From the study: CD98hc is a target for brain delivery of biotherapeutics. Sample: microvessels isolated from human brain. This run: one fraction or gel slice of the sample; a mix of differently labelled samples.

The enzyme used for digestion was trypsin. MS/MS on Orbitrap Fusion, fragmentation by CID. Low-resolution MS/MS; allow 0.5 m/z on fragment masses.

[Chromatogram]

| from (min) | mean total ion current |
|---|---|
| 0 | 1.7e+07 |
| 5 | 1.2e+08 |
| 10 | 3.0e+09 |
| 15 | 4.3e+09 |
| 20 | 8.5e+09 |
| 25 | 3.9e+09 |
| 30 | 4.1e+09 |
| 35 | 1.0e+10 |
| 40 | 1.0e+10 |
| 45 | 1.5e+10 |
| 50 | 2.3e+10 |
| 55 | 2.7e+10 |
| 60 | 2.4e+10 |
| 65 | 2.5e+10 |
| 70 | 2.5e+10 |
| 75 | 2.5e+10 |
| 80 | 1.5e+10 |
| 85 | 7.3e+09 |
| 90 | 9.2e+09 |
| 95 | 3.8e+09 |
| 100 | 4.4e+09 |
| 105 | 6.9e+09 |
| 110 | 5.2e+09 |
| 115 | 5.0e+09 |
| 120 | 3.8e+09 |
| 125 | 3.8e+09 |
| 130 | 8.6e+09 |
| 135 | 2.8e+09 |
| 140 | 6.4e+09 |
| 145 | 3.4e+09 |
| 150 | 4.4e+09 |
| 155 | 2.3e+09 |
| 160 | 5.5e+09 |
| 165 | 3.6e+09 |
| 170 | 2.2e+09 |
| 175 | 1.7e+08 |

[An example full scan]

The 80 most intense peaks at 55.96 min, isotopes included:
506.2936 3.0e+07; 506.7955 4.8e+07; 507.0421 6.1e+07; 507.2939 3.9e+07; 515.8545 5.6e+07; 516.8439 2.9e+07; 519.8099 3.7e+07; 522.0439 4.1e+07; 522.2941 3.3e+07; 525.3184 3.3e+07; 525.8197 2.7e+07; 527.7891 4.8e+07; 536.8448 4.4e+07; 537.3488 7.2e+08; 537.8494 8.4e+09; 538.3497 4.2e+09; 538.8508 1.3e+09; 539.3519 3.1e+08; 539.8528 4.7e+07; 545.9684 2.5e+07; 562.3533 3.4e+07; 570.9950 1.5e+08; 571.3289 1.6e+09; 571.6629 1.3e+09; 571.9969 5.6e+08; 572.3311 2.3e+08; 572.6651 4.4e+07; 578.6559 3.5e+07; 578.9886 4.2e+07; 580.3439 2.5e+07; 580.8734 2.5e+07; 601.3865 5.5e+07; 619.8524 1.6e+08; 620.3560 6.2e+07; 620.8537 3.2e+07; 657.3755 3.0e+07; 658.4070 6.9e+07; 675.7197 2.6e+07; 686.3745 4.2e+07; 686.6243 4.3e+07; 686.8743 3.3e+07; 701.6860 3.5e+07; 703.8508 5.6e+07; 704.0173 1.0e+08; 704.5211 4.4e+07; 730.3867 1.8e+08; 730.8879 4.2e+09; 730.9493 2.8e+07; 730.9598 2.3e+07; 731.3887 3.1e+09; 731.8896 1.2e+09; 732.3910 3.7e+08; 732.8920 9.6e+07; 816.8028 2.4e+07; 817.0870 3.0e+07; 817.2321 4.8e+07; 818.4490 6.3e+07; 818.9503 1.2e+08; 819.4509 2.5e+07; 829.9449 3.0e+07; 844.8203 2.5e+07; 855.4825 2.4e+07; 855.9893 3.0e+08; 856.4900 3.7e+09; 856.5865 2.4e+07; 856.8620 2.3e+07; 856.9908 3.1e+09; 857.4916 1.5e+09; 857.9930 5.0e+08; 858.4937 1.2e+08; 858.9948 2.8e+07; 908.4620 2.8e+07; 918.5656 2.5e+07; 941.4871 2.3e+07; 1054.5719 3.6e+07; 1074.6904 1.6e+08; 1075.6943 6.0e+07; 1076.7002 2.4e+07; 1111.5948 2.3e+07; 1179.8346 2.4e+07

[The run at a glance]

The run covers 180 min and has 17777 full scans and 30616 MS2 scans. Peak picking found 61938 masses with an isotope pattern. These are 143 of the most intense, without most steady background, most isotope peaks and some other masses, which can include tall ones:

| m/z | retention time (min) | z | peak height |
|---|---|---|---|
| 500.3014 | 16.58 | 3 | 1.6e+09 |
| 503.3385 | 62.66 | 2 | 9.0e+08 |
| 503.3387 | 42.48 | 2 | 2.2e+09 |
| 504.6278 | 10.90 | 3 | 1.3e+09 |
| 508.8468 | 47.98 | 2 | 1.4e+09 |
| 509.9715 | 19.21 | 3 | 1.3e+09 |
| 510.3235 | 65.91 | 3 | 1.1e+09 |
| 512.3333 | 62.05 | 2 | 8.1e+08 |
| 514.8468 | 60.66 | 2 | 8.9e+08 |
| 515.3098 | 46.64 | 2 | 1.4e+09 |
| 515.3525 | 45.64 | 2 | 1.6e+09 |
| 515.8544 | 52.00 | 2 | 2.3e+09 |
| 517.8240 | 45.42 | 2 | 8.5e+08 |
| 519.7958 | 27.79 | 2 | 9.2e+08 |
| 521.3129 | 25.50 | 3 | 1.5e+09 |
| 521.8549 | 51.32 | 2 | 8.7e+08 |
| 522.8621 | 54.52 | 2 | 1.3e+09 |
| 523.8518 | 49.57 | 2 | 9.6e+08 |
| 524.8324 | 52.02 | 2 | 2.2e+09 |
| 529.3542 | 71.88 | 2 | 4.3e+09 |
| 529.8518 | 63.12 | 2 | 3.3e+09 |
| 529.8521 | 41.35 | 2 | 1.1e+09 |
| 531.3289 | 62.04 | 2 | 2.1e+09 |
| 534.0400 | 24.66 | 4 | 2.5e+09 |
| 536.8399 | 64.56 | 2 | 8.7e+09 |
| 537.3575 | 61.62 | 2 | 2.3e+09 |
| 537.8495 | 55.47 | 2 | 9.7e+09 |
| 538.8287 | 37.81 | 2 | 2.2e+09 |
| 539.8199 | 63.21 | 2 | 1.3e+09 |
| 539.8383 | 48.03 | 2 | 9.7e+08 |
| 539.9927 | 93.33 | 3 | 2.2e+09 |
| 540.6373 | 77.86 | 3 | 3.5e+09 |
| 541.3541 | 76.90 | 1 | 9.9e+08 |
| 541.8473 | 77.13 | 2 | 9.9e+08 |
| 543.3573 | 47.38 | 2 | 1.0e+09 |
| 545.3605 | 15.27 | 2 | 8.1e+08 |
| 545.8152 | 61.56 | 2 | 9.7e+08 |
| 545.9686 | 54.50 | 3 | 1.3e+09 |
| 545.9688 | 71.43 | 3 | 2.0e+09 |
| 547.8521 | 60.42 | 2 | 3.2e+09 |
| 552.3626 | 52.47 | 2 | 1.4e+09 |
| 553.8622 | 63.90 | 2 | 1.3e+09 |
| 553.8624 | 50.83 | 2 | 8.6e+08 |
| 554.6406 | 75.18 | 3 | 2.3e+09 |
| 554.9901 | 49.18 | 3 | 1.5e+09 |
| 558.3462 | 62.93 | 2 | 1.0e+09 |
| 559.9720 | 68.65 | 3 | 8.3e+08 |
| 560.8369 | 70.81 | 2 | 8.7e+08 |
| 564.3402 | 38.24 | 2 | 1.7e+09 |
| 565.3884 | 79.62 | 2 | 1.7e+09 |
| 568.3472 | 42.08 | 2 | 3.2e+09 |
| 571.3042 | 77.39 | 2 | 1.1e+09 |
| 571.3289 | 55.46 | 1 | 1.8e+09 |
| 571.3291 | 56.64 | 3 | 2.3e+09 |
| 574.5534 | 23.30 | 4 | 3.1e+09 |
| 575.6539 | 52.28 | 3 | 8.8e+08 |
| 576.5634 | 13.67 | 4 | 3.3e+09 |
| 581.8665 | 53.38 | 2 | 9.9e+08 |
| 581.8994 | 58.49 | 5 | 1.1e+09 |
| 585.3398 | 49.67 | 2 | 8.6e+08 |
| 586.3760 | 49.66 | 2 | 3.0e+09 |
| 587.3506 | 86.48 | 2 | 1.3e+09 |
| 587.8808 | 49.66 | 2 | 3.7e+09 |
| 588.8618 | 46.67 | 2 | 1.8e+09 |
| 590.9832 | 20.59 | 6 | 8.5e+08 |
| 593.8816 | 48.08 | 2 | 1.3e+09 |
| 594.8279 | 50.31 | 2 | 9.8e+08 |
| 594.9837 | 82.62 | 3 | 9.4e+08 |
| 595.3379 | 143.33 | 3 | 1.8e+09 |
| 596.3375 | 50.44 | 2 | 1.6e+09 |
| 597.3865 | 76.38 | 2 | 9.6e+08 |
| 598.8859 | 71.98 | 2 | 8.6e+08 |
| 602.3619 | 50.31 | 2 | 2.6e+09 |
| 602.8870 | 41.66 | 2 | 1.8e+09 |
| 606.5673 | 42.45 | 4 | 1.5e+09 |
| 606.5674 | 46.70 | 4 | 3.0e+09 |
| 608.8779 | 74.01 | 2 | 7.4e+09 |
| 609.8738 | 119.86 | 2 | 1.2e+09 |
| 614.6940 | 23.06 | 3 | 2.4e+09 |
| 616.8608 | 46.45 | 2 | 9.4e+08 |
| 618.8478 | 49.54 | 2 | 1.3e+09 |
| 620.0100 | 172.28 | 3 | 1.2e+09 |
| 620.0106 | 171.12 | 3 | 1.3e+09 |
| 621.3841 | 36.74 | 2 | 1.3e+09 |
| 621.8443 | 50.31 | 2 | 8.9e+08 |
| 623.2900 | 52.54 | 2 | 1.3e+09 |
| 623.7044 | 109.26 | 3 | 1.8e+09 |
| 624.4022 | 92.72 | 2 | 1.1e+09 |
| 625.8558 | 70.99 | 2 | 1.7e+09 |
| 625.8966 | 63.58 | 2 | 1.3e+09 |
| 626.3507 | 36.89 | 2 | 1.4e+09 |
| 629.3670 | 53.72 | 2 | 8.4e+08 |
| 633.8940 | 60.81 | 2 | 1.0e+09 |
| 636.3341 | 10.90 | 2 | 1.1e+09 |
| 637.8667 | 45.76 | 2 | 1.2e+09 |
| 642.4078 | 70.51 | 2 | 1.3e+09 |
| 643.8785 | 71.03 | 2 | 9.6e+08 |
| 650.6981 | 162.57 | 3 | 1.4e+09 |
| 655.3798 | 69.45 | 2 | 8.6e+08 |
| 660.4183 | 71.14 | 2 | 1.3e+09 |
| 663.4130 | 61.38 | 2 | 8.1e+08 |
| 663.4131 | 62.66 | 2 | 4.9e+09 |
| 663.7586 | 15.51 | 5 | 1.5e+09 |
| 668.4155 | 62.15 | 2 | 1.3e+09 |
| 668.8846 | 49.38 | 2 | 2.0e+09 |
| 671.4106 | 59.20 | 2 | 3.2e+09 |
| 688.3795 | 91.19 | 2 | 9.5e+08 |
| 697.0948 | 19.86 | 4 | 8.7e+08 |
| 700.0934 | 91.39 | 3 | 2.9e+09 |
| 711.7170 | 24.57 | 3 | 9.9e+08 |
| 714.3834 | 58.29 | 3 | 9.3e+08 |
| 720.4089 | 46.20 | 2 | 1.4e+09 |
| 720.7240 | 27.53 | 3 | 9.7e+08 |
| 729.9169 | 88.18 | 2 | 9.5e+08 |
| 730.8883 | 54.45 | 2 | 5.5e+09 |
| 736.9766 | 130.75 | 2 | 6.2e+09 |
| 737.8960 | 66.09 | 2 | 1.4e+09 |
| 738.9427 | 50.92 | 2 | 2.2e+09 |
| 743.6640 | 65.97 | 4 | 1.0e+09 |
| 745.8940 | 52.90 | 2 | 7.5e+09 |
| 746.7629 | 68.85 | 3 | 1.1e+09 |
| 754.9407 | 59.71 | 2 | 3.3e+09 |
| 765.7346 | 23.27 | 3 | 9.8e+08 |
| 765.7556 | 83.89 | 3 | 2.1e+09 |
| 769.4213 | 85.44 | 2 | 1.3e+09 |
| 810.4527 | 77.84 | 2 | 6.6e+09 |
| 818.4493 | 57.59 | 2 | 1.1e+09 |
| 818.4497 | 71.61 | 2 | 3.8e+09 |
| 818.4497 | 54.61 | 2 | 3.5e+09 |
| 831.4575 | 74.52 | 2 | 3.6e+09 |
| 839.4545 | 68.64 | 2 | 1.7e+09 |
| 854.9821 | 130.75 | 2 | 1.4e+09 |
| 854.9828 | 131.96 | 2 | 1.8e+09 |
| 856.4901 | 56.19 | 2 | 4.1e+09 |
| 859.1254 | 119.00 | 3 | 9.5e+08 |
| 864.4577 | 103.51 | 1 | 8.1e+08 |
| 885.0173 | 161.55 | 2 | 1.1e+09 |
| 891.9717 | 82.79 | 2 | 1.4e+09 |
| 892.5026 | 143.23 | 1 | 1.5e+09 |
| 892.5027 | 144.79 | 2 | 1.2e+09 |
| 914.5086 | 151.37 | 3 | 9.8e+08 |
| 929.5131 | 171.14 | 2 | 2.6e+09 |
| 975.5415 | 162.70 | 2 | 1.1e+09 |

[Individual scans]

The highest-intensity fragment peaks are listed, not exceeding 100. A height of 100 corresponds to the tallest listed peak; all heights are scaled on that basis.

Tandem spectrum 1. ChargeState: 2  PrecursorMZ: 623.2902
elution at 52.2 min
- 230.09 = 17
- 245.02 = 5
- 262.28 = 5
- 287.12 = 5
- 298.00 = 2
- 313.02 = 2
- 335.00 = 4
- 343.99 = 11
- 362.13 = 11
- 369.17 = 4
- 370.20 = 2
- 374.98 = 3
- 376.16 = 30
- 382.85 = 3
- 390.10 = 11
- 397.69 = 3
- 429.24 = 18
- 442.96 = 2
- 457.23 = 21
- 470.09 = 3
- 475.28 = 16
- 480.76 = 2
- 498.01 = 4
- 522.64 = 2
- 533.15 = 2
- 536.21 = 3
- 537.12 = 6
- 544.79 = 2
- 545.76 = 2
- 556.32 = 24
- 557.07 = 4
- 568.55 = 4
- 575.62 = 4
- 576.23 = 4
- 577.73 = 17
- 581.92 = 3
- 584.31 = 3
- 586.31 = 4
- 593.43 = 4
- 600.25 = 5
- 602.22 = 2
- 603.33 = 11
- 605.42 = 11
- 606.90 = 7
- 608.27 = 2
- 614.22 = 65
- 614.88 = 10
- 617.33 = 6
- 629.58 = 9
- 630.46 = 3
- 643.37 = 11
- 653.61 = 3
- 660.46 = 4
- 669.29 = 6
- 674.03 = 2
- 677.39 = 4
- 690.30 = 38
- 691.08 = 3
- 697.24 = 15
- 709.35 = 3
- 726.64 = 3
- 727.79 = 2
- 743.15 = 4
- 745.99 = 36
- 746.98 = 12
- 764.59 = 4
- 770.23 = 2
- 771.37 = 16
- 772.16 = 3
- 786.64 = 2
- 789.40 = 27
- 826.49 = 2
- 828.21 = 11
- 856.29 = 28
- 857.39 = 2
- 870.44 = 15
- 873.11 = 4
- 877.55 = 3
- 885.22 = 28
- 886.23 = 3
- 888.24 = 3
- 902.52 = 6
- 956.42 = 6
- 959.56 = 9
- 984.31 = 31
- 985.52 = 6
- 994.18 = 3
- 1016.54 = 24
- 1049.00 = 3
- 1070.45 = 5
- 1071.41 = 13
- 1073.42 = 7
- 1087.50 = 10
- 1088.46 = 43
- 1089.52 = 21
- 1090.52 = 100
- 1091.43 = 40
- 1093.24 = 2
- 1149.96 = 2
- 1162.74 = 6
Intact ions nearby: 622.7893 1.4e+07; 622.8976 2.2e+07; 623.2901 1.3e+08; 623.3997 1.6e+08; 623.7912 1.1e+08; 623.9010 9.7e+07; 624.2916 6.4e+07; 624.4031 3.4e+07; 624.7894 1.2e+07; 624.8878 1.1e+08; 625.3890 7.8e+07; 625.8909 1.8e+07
Annotated peaks: 245.02 is y2-NH3 | 362.13 is a1 | 390.10 is b1 | 537.12 is b2 | 614.22 is p-H2O 2+ | 669.29 is a3 | 697.24 is b3 | 828.21 is b4 | 856.29 is y7 | 885.22 is b5 | 886.23 is b5 isotope | 984.31 is b6 | 1071.41 is b7
Peptide matches: {"[TMT6plex]-C[Carbamidomethyl]FC[Carbamidomethyl]MGVSR": 0.99}

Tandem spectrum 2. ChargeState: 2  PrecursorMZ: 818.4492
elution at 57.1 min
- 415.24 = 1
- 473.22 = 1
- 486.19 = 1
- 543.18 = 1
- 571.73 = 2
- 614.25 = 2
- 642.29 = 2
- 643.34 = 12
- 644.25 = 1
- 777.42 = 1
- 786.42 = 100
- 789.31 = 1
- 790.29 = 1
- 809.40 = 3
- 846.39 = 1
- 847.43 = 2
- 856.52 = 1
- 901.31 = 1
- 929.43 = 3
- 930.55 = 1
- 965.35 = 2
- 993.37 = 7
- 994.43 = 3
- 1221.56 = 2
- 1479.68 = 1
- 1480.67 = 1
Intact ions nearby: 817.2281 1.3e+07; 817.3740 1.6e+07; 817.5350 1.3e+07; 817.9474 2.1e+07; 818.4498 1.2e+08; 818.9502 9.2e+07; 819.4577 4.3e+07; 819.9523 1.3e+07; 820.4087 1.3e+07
Annotated peaks: 473.22 is y2 | 486.19 is b3 | 543.18 is b4 | 642.29 is b5 | 643.34 is y4 | 644.25 is y4 isotope | 789.31 is b6 | 809.40 is p-H2O 2+ | 846.39 is b7 | 847.43 is y6 | 993.37 is b8
Peptide matches: {"[TMT6plex]-GQAGVM[Oxidation]GFP[Oxidation]GPK[TMT6plex]": 0.70}

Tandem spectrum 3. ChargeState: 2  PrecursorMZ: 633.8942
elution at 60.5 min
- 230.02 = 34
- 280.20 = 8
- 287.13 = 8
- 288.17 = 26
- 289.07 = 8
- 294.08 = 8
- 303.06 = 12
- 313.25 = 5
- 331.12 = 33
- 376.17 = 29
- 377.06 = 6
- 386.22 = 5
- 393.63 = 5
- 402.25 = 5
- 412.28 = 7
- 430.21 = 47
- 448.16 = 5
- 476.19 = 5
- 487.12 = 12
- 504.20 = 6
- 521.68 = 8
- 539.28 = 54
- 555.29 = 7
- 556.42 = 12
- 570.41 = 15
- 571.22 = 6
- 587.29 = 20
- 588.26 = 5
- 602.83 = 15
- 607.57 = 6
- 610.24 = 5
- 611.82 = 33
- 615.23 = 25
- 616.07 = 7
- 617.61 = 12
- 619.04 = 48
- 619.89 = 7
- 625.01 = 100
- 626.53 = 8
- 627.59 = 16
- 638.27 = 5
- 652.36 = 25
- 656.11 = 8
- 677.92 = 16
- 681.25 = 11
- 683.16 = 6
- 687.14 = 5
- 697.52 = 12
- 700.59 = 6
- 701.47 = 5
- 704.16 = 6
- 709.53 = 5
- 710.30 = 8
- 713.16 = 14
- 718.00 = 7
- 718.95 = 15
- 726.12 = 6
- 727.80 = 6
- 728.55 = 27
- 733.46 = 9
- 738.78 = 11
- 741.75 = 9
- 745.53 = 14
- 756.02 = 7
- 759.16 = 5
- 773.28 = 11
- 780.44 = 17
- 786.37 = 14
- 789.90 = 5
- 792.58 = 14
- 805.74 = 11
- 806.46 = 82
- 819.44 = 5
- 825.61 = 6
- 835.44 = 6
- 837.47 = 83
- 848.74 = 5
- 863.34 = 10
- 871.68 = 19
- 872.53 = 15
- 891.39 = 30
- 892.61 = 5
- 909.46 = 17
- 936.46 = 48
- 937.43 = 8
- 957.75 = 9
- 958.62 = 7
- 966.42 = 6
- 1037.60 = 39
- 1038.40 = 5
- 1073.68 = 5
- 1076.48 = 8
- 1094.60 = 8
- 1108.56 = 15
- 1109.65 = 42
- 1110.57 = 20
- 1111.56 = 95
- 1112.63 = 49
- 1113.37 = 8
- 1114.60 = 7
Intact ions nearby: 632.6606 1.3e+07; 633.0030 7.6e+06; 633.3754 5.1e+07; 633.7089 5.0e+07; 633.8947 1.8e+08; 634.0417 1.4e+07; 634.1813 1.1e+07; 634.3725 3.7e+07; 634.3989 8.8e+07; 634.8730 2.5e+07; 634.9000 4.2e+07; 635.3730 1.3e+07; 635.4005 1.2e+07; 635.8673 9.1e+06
Annotated peaks: 303.06 is a1 | 331.12 is b1 | 376.17 is y1 | 377.06 is y1 isotope | 402.25 is a2 | 412.28 is b2-H2O | 430.21 is b2 | 487.12 is b3 | 539.28 is y2 | 587.29 is a4 | 615.23 is b4 | 616.07 is b4 isotope | 625.01 is p-H2O 2+ | 652.36 is y3 | 710.30 is b5-H2O | 780.44 is y4 | 819.44 is y5-H2O | 837.47 is y5 | 891.39 is b6 | 936.46 is y6 | 937.43 is y6 isotope
Peptide matches: {"[TMT6plex]-TVGQLYK[TMT6plex]": 0.99}

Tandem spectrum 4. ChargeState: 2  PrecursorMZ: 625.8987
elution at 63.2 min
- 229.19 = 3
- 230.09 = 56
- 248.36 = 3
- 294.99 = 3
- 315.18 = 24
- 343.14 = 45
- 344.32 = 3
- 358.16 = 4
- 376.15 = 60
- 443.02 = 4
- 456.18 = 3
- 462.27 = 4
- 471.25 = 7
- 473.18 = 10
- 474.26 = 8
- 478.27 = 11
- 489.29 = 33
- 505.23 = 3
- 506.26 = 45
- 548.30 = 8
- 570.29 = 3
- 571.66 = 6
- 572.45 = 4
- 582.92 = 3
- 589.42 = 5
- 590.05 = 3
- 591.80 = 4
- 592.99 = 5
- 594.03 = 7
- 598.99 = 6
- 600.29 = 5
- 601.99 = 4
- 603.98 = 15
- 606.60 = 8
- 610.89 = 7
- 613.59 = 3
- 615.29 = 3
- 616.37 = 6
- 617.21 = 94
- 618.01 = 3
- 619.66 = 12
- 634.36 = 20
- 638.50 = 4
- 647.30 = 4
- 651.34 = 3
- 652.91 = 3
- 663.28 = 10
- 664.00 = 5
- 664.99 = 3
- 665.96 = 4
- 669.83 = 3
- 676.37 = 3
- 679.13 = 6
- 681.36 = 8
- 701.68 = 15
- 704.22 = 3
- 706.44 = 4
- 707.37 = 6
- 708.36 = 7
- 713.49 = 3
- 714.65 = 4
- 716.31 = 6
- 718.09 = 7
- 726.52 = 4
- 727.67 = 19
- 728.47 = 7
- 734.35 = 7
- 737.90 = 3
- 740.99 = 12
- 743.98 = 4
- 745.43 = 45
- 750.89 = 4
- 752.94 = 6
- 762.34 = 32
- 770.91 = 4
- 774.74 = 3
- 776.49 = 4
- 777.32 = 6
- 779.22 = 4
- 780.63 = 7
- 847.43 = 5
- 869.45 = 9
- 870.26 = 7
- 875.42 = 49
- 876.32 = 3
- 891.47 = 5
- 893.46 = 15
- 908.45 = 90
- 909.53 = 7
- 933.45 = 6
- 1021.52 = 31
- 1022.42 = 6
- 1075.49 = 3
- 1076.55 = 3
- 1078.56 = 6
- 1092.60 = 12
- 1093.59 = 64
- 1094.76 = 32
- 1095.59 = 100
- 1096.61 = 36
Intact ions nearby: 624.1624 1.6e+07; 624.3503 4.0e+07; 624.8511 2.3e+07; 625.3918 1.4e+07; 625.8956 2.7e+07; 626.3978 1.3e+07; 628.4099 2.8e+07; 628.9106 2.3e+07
Annotated peaks: 315.18 is a1 | 343.14 is b1 | 358.16 is y1-H2O | 376.15 is y1 | 471.25 is y2-H2O | 478.27 is a2 | 489.29 is y2 | 506.26 is b2 | 600.29 is y3-NH3 | 616.37 is b4-H2O | 634.36 is b4 | 745.43 is y5 | 762.34 is b5 | 875.42 is b6 | 876.32 is b6 isotope | 891.47 is y6-NH3 | 908.45 is y6 | 909.53 is y6 isotope
Peptide matches: {"[TMT6plex]-LYGAQIK[TMT6plex]": 0.95}

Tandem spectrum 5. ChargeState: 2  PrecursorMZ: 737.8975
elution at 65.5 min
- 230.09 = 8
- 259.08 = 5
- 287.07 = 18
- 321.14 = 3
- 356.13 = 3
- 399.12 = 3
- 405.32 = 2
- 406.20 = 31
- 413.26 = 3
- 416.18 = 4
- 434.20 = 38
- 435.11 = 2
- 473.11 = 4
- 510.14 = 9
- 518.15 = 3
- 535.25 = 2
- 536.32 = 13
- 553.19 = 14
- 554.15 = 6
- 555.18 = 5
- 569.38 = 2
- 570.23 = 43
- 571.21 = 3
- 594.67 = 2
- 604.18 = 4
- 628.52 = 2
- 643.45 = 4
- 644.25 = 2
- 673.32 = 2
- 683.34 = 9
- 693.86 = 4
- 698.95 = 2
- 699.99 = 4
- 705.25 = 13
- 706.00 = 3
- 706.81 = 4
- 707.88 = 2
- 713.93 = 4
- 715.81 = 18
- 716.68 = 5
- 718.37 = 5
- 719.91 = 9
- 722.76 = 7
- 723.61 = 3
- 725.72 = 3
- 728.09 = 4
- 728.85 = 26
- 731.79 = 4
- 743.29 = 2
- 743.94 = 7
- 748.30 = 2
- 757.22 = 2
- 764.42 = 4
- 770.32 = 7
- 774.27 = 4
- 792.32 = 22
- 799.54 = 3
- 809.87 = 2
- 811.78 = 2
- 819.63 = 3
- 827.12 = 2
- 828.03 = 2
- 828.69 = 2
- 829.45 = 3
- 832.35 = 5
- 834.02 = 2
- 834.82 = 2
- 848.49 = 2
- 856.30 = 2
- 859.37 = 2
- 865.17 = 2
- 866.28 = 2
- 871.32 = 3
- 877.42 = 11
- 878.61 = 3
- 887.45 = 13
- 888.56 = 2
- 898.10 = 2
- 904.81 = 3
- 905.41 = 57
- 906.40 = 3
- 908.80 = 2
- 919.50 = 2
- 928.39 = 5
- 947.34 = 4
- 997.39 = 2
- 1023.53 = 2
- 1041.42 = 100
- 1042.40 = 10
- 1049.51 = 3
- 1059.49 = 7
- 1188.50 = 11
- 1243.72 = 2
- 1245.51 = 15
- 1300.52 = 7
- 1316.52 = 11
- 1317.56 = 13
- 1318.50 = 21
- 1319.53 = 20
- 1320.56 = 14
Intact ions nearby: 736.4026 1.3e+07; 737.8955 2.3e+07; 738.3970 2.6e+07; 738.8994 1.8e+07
Annotated peaks: 259.08 is a1 | 287.07 is b1 | 399.12 is y4-NH3 | 406.20 is a2 | 434.20 is b2 | 435.11 is b2 isotope | 473.11 is y5 | 553.19 is y6-NH3 | 554.15 is y6-NH3 isotope | 570.23 is y6 | 571.21 is y6 isotope | 604.18 is b4 | 683.34 is y7 | 705.25 is b5 | 728.85 is p-H2O 2+ | 770.32 is y8 | 774.27 is b6-H2O | 792.32 is b6 | 871.32 is y9 | 877.42 is a7 | 887.45 is b7-H2O | 888.56 is b7-H2O isotope | 905.41 is b7 | 906.40 is b7 isotope | 928.39 is y10 | 1023.53 is y11-H2O | 1041.42 is y11 | 1042.40 is y11 isotope | 1059.49 is b9 | 1188.50 is y12 | 1300.52 is b12
Peptide matches: {"[TMT6plex]-GFP[Oxidation]GTSLPGPSGR": 0.90}

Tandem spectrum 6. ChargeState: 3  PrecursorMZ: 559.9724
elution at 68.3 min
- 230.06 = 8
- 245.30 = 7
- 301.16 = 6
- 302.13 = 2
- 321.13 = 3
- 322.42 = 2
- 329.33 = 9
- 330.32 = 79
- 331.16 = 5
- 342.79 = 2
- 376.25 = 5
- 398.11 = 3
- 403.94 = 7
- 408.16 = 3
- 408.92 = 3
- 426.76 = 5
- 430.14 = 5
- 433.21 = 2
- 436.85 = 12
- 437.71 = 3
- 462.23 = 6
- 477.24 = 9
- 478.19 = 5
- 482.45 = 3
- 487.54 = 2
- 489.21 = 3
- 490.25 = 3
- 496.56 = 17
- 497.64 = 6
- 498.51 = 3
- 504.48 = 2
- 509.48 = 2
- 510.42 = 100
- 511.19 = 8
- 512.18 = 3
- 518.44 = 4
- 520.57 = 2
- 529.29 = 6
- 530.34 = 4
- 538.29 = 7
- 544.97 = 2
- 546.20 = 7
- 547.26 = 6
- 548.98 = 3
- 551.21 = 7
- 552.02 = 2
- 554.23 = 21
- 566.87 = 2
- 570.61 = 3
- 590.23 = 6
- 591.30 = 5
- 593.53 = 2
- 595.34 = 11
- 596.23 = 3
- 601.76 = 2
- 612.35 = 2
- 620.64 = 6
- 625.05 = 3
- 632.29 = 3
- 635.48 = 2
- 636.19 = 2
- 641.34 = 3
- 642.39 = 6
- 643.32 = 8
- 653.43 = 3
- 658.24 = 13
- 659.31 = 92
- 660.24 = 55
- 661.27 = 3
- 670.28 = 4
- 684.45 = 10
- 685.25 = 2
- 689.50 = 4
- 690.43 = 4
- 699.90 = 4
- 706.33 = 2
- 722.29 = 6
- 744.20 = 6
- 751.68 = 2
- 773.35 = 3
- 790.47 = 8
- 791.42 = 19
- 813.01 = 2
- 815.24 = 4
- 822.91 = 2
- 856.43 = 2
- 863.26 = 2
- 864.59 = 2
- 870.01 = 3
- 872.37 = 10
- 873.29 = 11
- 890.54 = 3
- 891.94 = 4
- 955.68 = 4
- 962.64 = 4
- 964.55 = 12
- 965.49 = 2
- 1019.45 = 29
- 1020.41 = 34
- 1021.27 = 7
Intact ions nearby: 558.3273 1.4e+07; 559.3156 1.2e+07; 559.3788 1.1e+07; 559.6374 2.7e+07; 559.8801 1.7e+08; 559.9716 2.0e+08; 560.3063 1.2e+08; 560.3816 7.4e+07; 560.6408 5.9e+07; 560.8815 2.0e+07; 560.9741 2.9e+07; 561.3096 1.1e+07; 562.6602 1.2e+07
Annotated peaks: 330.32 is y4 2+ | 376.25 is y1 | 436.85 is b7 2+ | 510.42 is b8 2+ | 546.20 is y3 | 554.23 is p-H2O 3+ | 595.34 is b10 2+ | 632.29 is y10 2+ | 659.31 is y4 | 684.45 is b5 | 685.25 is b5 isotope | 872.37 is b7 | 1019.45 is b8
Peptide matches: {"[TMT6plex]-GQP[Oxidation]GVMGFP[Oxidation]GP[Oxidation]K[TMT6plex]": 0.70}

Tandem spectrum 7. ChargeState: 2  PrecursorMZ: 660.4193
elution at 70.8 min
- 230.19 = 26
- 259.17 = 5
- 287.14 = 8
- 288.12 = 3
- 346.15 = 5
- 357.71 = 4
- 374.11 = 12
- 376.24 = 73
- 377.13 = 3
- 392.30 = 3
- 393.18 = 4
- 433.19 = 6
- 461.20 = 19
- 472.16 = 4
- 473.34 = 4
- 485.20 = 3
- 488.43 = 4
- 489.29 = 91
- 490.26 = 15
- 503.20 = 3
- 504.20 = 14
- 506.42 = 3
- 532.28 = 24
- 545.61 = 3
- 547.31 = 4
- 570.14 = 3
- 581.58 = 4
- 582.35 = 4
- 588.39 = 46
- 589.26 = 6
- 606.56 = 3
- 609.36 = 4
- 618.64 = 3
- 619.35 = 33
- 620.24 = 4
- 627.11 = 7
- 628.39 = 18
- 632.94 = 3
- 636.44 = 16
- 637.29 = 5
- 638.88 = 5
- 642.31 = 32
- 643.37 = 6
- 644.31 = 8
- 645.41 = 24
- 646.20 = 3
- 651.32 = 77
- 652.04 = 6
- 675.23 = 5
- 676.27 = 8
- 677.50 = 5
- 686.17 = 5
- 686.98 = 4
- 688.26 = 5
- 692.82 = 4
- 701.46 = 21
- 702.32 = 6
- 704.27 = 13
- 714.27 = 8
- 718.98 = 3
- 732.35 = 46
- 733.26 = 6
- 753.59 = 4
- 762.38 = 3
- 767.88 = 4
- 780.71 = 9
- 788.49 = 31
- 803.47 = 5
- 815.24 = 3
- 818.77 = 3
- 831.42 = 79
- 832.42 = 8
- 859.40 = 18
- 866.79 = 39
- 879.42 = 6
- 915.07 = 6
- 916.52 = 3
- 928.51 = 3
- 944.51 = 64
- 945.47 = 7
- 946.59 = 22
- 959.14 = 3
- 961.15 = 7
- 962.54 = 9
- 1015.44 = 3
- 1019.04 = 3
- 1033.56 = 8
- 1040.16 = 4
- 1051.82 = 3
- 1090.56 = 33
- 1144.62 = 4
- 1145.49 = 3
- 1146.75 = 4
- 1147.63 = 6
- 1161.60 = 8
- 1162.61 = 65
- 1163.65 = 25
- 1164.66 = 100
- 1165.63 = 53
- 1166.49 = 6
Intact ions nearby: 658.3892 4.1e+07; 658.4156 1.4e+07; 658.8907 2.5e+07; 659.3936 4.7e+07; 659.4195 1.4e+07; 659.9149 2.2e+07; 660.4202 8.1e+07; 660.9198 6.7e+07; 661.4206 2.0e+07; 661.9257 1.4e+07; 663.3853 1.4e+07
Annotated peaks: 259.17 is a1 | 287.14 is b1 | 346.15 is a2 | 374.11 is b2 | 376.24 is y1 | 377.13 is y1 isotope | 433.19 is a3 | 461.20 is b3 | 489.29 is y2 | 490.26 is y2 isotope | 532.28 is b4 | 588.39 is y3 | 589.26 is y3 isotope | 619.35 is b5 | 620.24 is b5 isotope | 651.32 is p-H2O 2+ | 701.46 is y4 | 702.32 is y4 isotope | 714.27 is b6-H2O | 732.35 is b6 | 733.26 is b6 isotope | 788.49 is y5 | 803.47 is a7 | 831.42 is b7 | 832.42 is b7 isotope | 859.40 is y6 | 916.52 is a8 | 928.51 is y7-H2O | 944.51 is b8 | 945.47 is b8 isotope | 946.59 is y7 | 1033.56 is y8
Peptide matches: {"[TMT6plex]-GSSASLVLK[TMT6plex]": 0.99}

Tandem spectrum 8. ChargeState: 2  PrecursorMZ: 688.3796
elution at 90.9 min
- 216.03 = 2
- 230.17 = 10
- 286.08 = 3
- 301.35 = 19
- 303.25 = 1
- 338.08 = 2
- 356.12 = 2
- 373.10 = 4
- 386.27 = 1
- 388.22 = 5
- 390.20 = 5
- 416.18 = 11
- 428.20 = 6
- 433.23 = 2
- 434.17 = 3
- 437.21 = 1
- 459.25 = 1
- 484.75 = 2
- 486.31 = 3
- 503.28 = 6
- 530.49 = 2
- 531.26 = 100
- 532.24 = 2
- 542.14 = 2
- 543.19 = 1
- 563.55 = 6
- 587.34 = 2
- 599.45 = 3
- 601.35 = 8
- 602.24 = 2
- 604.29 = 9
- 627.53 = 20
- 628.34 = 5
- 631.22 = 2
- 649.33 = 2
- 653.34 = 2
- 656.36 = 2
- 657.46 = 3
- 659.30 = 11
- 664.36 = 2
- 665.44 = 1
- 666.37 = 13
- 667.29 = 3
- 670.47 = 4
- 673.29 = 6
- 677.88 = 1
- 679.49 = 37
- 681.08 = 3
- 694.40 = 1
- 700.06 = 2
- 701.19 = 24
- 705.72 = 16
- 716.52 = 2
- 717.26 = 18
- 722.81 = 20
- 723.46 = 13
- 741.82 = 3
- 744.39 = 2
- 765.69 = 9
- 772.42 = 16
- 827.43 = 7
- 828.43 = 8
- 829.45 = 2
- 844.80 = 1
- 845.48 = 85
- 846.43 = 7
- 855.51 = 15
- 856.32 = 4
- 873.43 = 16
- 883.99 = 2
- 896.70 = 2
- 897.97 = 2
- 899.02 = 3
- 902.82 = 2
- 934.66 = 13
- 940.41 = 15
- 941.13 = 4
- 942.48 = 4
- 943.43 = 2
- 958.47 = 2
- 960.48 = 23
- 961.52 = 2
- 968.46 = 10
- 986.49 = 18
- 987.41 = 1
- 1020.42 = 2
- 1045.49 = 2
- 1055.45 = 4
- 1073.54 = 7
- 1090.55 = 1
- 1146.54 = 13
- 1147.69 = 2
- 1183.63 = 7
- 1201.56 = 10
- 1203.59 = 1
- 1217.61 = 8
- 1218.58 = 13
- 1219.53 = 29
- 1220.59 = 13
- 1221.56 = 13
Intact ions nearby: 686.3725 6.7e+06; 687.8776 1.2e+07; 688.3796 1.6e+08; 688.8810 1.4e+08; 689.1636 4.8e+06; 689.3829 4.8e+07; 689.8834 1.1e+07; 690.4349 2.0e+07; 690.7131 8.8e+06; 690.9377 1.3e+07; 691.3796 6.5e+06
Annotated peaks: 286.08 is y2-NH3 | 373.10 is y3-NH3 | 388.22 is a1 | 390.20 is y3 | 416.18 is b1 | 486.31 is y4-NH3 | 531.26 is b2 | 532.24 is b2 isotope | 604.29 is y5 | 659.30 is b3 | 679.49 is p-H2O 2+ | 717.26 is y6 | 772.42 is b4 | 827.43 is y7-H2O | 828.43 is y7-NH3 | 829.45 is y7-NH3 isotope | 845.48 is y7 | 846.43 is y7 isotope | 855.51 is b5-H2O | 873.43 is b5 | 942.48 is y8-H2O | 958.47 is a6 | 960.48 is y8 | 961.52 is y8 isotope | 968.46 is b6-H2O | 986.49 is b6 | 987.41 is b6 isotope | 1055.45 is b7-H2O | 1073.54 is b7 | 1183.63 is b8-H2O | 1201.56 is b8
Peptide matches: {"[TMT6plex]-WDQLTLSQR": 0.99}

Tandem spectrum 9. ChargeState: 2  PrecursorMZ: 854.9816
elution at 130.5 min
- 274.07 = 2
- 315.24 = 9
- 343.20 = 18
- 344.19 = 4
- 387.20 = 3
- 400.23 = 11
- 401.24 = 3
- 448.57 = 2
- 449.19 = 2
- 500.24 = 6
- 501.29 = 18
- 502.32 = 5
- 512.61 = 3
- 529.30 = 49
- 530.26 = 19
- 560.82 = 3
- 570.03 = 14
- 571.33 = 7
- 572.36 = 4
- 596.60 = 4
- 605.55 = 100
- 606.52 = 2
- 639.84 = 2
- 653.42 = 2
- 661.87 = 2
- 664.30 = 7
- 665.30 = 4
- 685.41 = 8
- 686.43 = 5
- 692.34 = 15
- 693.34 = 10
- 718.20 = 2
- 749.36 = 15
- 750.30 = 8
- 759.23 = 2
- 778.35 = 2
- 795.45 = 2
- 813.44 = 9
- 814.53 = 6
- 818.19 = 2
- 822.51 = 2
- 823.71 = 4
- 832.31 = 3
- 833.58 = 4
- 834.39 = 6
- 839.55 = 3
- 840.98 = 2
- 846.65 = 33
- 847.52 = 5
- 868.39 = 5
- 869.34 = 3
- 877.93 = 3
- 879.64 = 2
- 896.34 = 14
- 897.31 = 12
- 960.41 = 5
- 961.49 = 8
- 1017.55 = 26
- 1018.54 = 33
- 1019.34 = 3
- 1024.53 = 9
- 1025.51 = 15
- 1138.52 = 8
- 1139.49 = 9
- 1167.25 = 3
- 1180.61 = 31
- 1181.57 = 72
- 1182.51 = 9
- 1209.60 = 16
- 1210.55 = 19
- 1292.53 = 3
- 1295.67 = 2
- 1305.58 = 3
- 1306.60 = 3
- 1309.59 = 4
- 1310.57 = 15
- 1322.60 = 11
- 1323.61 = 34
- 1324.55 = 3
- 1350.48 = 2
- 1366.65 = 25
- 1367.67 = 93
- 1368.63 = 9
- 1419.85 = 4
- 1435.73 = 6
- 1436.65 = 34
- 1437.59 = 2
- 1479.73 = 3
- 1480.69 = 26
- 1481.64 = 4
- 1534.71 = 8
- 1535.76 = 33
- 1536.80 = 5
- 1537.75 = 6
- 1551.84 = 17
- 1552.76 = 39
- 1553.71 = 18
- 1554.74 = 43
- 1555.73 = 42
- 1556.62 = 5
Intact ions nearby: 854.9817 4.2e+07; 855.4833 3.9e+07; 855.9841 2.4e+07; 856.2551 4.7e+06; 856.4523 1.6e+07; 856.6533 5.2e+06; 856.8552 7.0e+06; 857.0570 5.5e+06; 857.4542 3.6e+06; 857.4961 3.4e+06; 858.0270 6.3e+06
Annotated peaks: 274.07 is y2 | 315.24 is a1 | 343.20 is b1 | 387.20 is y3 | 400.23 is b2 | 401.24 is b2 isotope | 500.24 is y4 | 501.29 is a3 | 529.30 is b3 | 530.26 is b3 isotope | 571.33 is y5 | 664.30 is a4 | 685.41 is y6 | 692.34 is b4 | 749.36 is b5 | 750.30 is b5 isotope | 795.45 is y7-H2O | 813.44 is y7 | 896.34 is b6 | 1017.55 is y9 | 1024.53 is b7 | 1138.52 is b8 | 1180.61 is y10 | 1209.60 is b9 | 1292.53 is y11-NH3 | 1305.58 is b10-NH3 | 1309.59 is y11 | 1322.60 is b10 | 1366.65 is y12 | 1435.73 is b11 | 1534.71 is b12
Peptide matches: {"[TMT6plex]-LGEYGFQNALIVR": 0.99}

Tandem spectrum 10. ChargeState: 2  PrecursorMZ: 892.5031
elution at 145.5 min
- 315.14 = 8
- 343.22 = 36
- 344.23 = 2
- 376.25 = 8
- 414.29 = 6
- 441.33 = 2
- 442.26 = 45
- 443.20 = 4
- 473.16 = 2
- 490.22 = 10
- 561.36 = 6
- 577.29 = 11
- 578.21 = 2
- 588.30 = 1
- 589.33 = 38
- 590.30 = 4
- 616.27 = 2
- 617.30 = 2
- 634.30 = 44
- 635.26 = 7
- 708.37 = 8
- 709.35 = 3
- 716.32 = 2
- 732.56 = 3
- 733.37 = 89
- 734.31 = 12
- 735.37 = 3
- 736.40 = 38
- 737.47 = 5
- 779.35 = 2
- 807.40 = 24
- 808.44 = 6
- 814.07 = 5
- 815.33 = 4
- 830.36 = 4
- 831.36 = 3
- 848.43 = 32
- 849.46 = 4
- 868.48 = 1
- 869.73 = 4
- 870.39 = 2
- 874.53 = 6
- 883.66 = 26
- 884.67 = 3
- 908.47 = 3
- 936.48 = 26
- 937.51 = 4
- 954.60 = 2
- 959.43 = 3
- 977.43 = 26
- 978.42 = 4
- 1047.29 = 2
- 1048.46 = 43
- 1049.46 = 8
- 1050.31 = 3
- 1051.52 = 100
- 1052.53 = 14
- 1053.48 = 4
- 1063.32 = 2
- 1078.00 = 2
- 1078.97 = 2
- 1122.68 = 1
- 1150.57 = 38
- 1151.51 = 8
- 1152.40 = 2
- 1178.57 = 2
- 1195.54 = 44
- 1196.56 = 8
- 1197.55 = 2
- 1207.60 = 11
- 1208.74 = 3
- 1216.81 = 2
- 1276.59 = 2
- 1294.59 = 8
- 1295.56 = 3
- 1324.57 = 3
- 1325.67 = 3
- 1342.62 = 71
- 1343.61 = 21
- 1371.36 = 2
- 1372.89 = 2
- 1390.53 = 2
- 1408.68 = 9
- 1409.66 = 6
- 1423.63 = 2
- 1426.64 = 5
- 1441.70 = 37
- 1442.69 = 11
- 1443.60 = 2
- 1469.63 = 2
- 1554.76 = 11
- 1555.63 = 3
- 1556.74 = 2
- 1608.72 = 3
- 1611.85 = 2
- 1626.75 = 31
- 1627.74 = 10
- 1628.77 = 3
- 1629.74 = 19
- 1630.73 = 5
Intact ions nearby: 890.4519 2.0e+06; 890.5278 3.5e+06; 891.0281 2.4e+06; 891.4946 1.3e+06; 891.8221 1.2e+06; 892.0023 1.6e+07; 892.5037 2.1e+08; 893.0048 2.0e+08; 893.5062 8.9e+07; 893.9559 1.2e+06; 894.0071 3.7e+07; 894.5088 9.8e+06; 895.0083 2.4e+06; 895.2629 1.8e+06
Annotated peaks: 315.14 is a1 | 343.22 is b1 | 376.25 is y1 | 414.29 is a2 | 442.26 is b2 | 443.20 is b2 isotope | 473.16 is y2-NH3 | 490.22 is y2 | 561.36 is a3 | 577.29 is y3 | 578.21 is y3 isotope | 589.33 is b3 | 590.30 is b3 isotope | 617.30 is y4-NH3 | 634.30 is y4 | 635.26 is y4 isotope | 708.37 is a4 | 716.32 is y5-NH3 | 733.37 is y5 | 734.31 is y5 isotope | 736.40 is b4 | 737.47 is b4 isotope | 779.35 is a5 | 807.40 is b5 | 808.44 is b5 isotope | 830.36 is y6-H2O | 848.43 is y6 | 849.46 is y6 isotope | 883.66 is p-H2O 2+ | 908.47 is a6 | 936.48 is b6 | 937.51 is b6 isotope | 959.43 is y7-H2O | 977.43 is y7 | 978.42 is y7 isotope | 1048.46 is y8 | 1049.46 is y8 isotope | 1051.52 is b7 | 1052.53 is b7 isotope | 1150.57 is b8 | 1151.51 is b8 isotope | 1195.54 is y9 | 1196.56 is y9 isotope | 1207.60 is b9 | 1208.74 is b9 isotope | 1276.59 is b10-H2O | 1294.59 is b10 | 1295.56 is b10 isotope | 1324.57 is y10-H2O | 1325.67 is y10-NH3 | 1342.62 is y10 | 1343.61 is y10 isotope | 1408.68 is b11 | 1409.66 is b11 isotope | 1423.63 is y11-H2O | 1441.70 is y11 | 1442.69 is y11 isotope
Peptide matches: {"[TMT6plex]-LVFFAEDVGSNK[TMT6plex]": 0.99}

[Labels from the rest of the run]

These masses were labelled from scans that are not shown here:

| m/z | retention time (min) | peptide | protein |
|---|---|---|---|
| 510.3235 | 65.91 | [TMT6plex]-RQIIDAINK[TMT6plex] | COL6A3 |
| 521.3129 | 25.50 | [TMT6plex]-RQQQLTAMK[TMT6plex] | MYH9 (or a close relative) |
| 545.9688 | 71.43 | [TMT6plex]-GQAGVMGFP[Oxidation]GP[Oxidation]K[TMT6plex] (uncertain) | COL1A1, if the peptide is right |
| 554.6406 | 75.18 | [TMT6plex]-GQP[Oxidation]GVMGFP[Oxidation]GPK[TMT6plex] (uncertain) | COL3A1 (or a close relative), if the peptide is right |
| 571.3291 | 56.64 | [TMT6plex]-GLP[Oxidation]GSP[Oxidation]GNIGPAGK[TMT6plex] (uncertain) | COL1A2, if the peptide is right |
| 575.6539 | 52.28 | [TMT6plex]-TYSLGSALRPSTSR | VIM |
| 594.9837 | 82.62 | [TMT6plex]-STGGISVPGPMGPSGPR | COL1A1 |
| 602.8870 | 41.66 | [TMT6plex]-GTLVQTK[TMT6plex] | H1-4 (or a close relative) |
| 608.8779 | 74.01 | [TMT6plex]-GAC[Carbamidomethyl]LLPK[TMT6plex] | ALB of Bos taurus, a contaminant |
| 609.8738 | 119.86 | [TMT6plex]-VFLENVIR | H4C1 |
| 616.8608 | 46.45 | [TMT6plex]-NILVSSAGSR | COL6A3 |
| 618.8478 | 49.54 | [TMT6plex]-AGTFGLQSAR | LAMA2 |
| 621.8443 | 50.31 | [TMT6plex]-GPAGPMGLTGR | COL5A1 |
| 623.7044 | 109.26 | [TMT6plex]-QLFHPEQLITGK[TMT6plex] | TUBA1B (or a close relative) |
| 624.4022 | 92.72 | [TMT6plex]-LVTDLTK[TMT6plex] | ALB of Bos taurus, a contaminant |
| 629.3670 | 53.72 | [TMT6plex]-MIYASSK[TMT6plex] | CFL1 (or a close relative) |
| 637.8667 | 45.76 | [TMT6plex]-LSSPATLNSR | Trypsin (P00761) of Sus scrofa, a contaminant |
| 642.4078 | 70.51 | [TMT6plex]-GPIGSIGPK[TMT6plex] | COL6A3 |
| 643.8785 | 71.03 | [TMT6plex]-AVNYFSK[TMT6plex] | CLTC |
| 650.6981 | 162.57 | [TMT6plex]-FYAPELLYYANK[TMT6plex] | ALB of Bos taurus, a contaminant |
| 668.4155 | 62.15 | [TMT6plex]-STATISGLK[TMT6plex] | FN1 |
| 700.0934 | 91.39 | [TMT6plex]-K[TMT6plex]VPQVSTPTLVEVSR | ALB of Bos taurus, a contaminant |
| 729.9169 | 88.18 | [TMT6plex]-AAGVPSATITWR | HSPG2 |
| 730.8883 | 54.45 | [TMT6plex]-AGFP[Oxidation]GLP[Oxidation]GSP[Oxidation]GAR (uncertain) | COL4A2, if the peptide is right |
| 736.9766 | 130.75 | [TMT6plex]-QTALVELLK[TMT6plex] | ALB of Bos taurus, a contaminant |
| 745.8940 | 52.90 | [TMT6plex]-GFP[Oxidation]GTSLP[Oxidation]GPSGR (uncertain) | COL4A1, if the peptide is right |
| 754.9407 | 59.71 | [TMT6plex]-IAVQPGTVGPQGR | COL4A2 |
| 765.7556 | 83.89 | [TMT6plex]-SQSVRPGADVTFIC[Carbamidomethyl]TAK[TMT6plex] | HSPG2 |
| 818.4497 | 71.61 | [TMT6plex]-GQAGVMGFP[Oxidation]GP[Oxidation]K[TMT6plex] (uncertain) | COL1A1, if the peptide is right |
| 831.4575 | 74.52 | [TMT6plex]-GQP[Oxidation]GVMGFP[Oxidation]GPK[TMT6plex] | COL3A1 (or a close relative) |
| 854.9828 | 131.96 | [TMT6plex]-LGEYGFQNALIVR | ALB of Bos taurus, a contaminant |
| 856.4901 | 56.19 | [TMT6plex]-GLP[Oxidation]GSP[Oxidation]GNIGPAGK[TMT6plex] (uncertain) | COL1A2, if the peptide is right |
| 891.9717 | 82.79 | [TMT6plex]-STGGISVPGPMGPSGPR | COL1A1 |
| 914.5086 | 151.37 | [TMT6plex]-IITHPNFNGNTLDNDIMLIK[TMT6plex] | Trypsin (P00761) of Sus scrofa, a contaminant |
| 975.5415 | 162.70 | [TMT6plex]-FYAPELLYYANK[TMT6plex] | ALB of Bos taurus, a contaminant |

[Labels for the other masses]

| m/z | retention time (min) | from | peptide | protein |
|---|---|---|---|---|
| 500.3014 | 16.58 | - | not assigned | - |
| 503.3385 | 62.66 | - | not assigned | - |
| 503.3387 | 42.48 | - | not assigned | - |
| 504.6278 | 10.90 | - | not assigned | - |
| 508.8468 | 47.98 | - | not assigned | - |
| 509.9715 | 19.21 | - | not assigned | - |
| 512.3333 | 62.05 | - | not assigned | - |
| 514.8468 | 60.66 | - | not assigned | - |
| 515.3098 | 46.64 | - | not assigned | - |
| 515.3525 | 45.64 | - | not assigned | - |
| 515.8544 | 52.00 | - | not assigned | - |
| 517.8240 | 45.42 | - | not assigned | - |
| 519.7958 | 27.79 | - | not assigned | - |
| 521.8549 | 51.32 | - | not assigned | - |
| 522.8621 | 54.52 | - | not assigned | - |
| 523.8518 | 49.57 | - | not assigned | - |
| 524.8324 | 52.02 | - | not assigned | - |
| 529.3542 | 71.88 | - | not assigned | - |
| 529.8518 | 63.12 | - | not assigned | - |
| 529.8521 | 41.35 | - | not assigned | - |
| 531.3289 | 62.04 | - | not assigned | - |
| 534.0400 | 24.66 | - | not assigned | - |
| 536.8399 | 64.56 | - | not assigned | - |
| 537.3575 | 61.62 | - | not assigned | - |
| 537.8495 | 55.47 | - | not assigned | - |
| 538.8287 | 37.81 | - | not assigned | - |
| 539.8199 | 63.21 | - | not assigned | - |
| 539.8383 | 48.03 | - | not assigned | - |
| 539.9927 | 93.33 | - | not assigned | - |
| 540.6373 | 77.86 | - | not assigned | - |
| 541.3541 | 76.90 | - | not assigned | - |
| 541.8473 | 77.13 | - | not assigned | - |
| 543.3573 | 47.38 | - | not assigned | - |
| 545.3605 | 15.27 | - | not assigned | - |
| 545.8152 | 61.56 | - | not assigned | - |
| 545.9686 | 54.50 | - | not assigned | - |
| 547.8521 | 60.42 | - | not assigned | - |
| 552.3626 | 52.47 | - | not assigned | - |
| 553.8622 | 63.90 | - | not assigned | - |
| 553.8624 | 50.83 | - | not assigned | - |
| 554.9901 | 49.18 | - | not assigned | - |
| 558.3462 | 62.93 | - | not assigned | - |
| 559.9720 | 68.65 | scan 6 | [TMT6plex]-GQP[Oxidation]GVMGFP[Oxidation]GP[Oxidation]K[TMT6plex] (uncertain) | COL3A1 (or a close relative), if the peptide is right |
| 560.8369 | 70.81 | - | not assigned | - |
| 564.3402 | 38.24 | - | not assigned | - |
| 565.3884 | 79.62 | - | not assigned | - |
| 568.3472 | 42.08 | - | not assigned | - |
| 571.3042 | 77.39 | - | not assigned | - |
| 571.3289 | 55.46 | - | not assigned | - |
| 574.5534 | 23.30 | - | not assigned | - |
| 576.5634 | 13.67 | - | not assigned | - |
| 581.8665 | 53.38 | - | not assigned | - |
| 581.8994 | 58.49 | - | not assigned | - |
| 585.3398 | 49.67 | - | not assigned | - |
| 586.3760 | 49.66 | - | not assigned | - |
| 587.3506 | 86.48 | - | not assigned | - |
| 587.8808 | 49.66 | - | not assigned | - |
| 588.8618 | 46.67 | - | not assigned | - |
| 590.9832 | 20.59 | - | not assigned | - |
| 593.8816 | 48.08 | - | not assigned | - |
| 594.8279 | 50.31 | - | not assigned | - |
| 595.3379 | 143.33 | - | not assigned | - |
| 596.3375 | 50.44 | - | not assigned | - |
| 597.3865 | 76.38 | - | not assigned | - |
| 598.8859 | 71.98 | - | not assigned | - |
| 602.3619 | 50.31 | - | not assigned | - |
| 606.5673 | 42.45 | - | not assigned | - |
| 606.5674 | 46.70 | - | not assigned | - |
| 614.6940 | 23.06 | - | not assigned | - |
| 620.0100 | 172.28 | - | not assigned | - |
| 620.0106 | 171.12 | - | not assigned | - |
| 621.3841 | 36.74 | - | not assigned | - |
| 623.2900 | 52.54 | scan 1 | [TMT6plex]-C[Carbamidomethyl]FC[Carbamidomethyl]MGVSR | HSPG2 |
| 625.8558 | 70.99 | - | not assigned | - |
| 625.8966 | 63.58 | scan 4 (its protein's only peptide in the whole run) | [TMT6plex]-LYGAQIK[TMT6plex] | CIBAR2 (rests on one peptide) |
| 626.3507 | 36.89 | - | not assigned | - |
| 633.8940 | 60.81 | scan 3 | [TMT6plex]-TVGQLYK[TMT6plex] | MYH9 (or a close relative) |
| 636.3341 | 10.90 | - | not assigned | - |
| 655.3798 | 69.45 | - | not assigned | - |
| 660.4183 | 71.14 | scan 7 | [TMT6plex]-GSSASLVLK[TMT6plex] | SLC25A3 |
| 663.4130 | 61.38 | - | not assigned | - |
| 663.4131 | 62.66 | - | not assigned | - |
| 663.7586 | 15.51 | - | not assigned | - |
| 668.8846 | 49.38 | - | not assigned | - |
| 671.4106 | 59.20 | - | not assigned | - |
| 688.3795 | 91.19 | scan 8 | [TMT6plex]-WDQLTLSQR | TIMP3 |
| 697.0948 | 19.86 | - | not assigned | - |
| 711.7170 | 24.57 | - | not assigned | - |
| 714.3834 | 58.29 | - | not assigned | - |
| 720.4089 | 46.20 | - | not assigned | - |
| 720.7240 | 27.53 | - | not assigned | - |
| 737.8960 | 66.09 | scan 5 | [TMT6plex]-GFP[Oxidation]GTSLPGPSGR | COL4A1 |
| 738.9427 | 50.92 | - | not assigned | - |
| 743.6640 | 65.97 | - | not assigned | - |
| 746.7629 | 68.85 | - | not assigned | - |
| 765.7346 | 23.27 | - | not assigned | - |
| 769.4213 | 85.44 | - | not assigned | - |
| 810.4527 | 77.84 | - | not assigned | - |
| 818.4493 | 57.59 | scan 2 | [TMT6plex]-GQAGVM[Oxidation]GFP[Oxidation]GPK[TMT6plex] (uncertain) | COL1A1, if the peptide is right |
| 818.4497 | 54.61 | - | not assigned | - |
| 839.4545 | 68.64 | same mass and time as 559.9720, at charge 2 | [TMT6plex]-GQP[Oxidation]GVMGFP[Oxidation]GP[Oxidation]K[TMT6plex] (uncertain) | COL3A1 (or a close relative), if the peptide is right |
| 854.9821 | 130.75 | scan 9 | [TMT6plex]-LGEYGFQNALIVR | ALB of Bos taurus, a contaminant |
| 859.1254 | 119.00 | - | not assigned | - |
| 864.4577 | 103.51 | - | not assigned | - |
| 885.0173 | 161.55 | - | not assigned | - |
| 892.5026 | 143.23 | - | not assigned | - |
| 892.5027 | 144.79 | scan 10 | [TMT6plex]-LVFFAEDVGSNK[TMT6plex] | APP |
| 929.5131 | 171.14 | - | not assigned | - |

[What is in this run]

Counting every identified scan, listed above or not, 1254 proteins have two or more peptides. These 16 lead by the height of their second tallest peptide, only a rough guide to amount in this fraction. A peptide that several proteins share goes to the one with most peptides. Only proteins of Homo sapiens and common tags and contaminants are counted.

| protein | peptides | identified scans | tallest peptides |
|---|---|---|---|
| Albumin (ALB, P02769, Bos taurus), a common contaminant | 53 | 212 | 7.4e+09 6.2e+09 2.9e+09 |
| Collagen alpha-2(IV) chain (COL4A2, P08572) | 22 | 50 | 5.5e+09 3.3e+09 2.2e+08 |
| Collagen alpha-1(I) chain (COL1A1, P02452) | 41 | 161 | 6.6e+09 1.4e+09 7.5e+08 |
| Collagen alpha-1(IV) chain (COL4A1, P02462) | 19 | 67 | 7.5e+09 1.4e+09 5.3e+08 |
| Basement membrane-specific heparan sulfate proteoglycan core protein (HSPG2, P98160) | 84 | 140 | 2.1e+09 1.3e+09 9.5e+08 |
| Tubulin alpha-1B chain (TUBA1B, P68363) (or a close relative) | 36 | 78 | 1.8e+09 1.2e+09 4.0e+08 |
| Collagen alpha-3(VI) chain (COL6A3, P12111) | 34 | 56 | 1.3e+09 1.1e+09 9.4e+08 |
| Elongation factor 1-alpha 1 (EEF1A1, P68104) (or a close relative) | 14 | 19 | 1.3e+09 1.1e+09 2.7e+08 |
| Myosin-9 (MYH9, P35579) | 22 | 40 | 1.5e+09 1.0e+09 2.6e+08 |
| Trypsin (P00761, Sus scrofa), a common contaminant | 9 | 44 | 1.2e+09 9.8e+08 1.3e+08 |
| Metalloproteinase inhibitor 3 (TIMP3, P35625) | 10 | 19 | 9.5e+08 6.5e+08 1.1e+07 |
| Sodium/potassium-transporting ATPase subunit alpha-2 (ATP1A2, P50993) | 13 | 19 | 6.2e+08 5.6e+08 4.2e+08 |
| Collagen alpha-2(I) chain (COL1A2, P08123) | 30 | 69 | 4.1e+09 5.4e+08 4.2e+08 |
| Fibronectin (FN1, P02751) | 19 | 28 | 1.3e+09 5.3e+08 3.9e+08 |
| Tubulin beta-2A chain (TUBB2A, Q13885) (or a close relative) | 31 | 73 | 5.7e+08 4.8e+08 2.9e+08 |
| Dihydropyrimidinase-related protein 2 (DPYSL2, Q16555) | 9 | 13 | 4.4e+08 4.2e+08 7.5e+07 |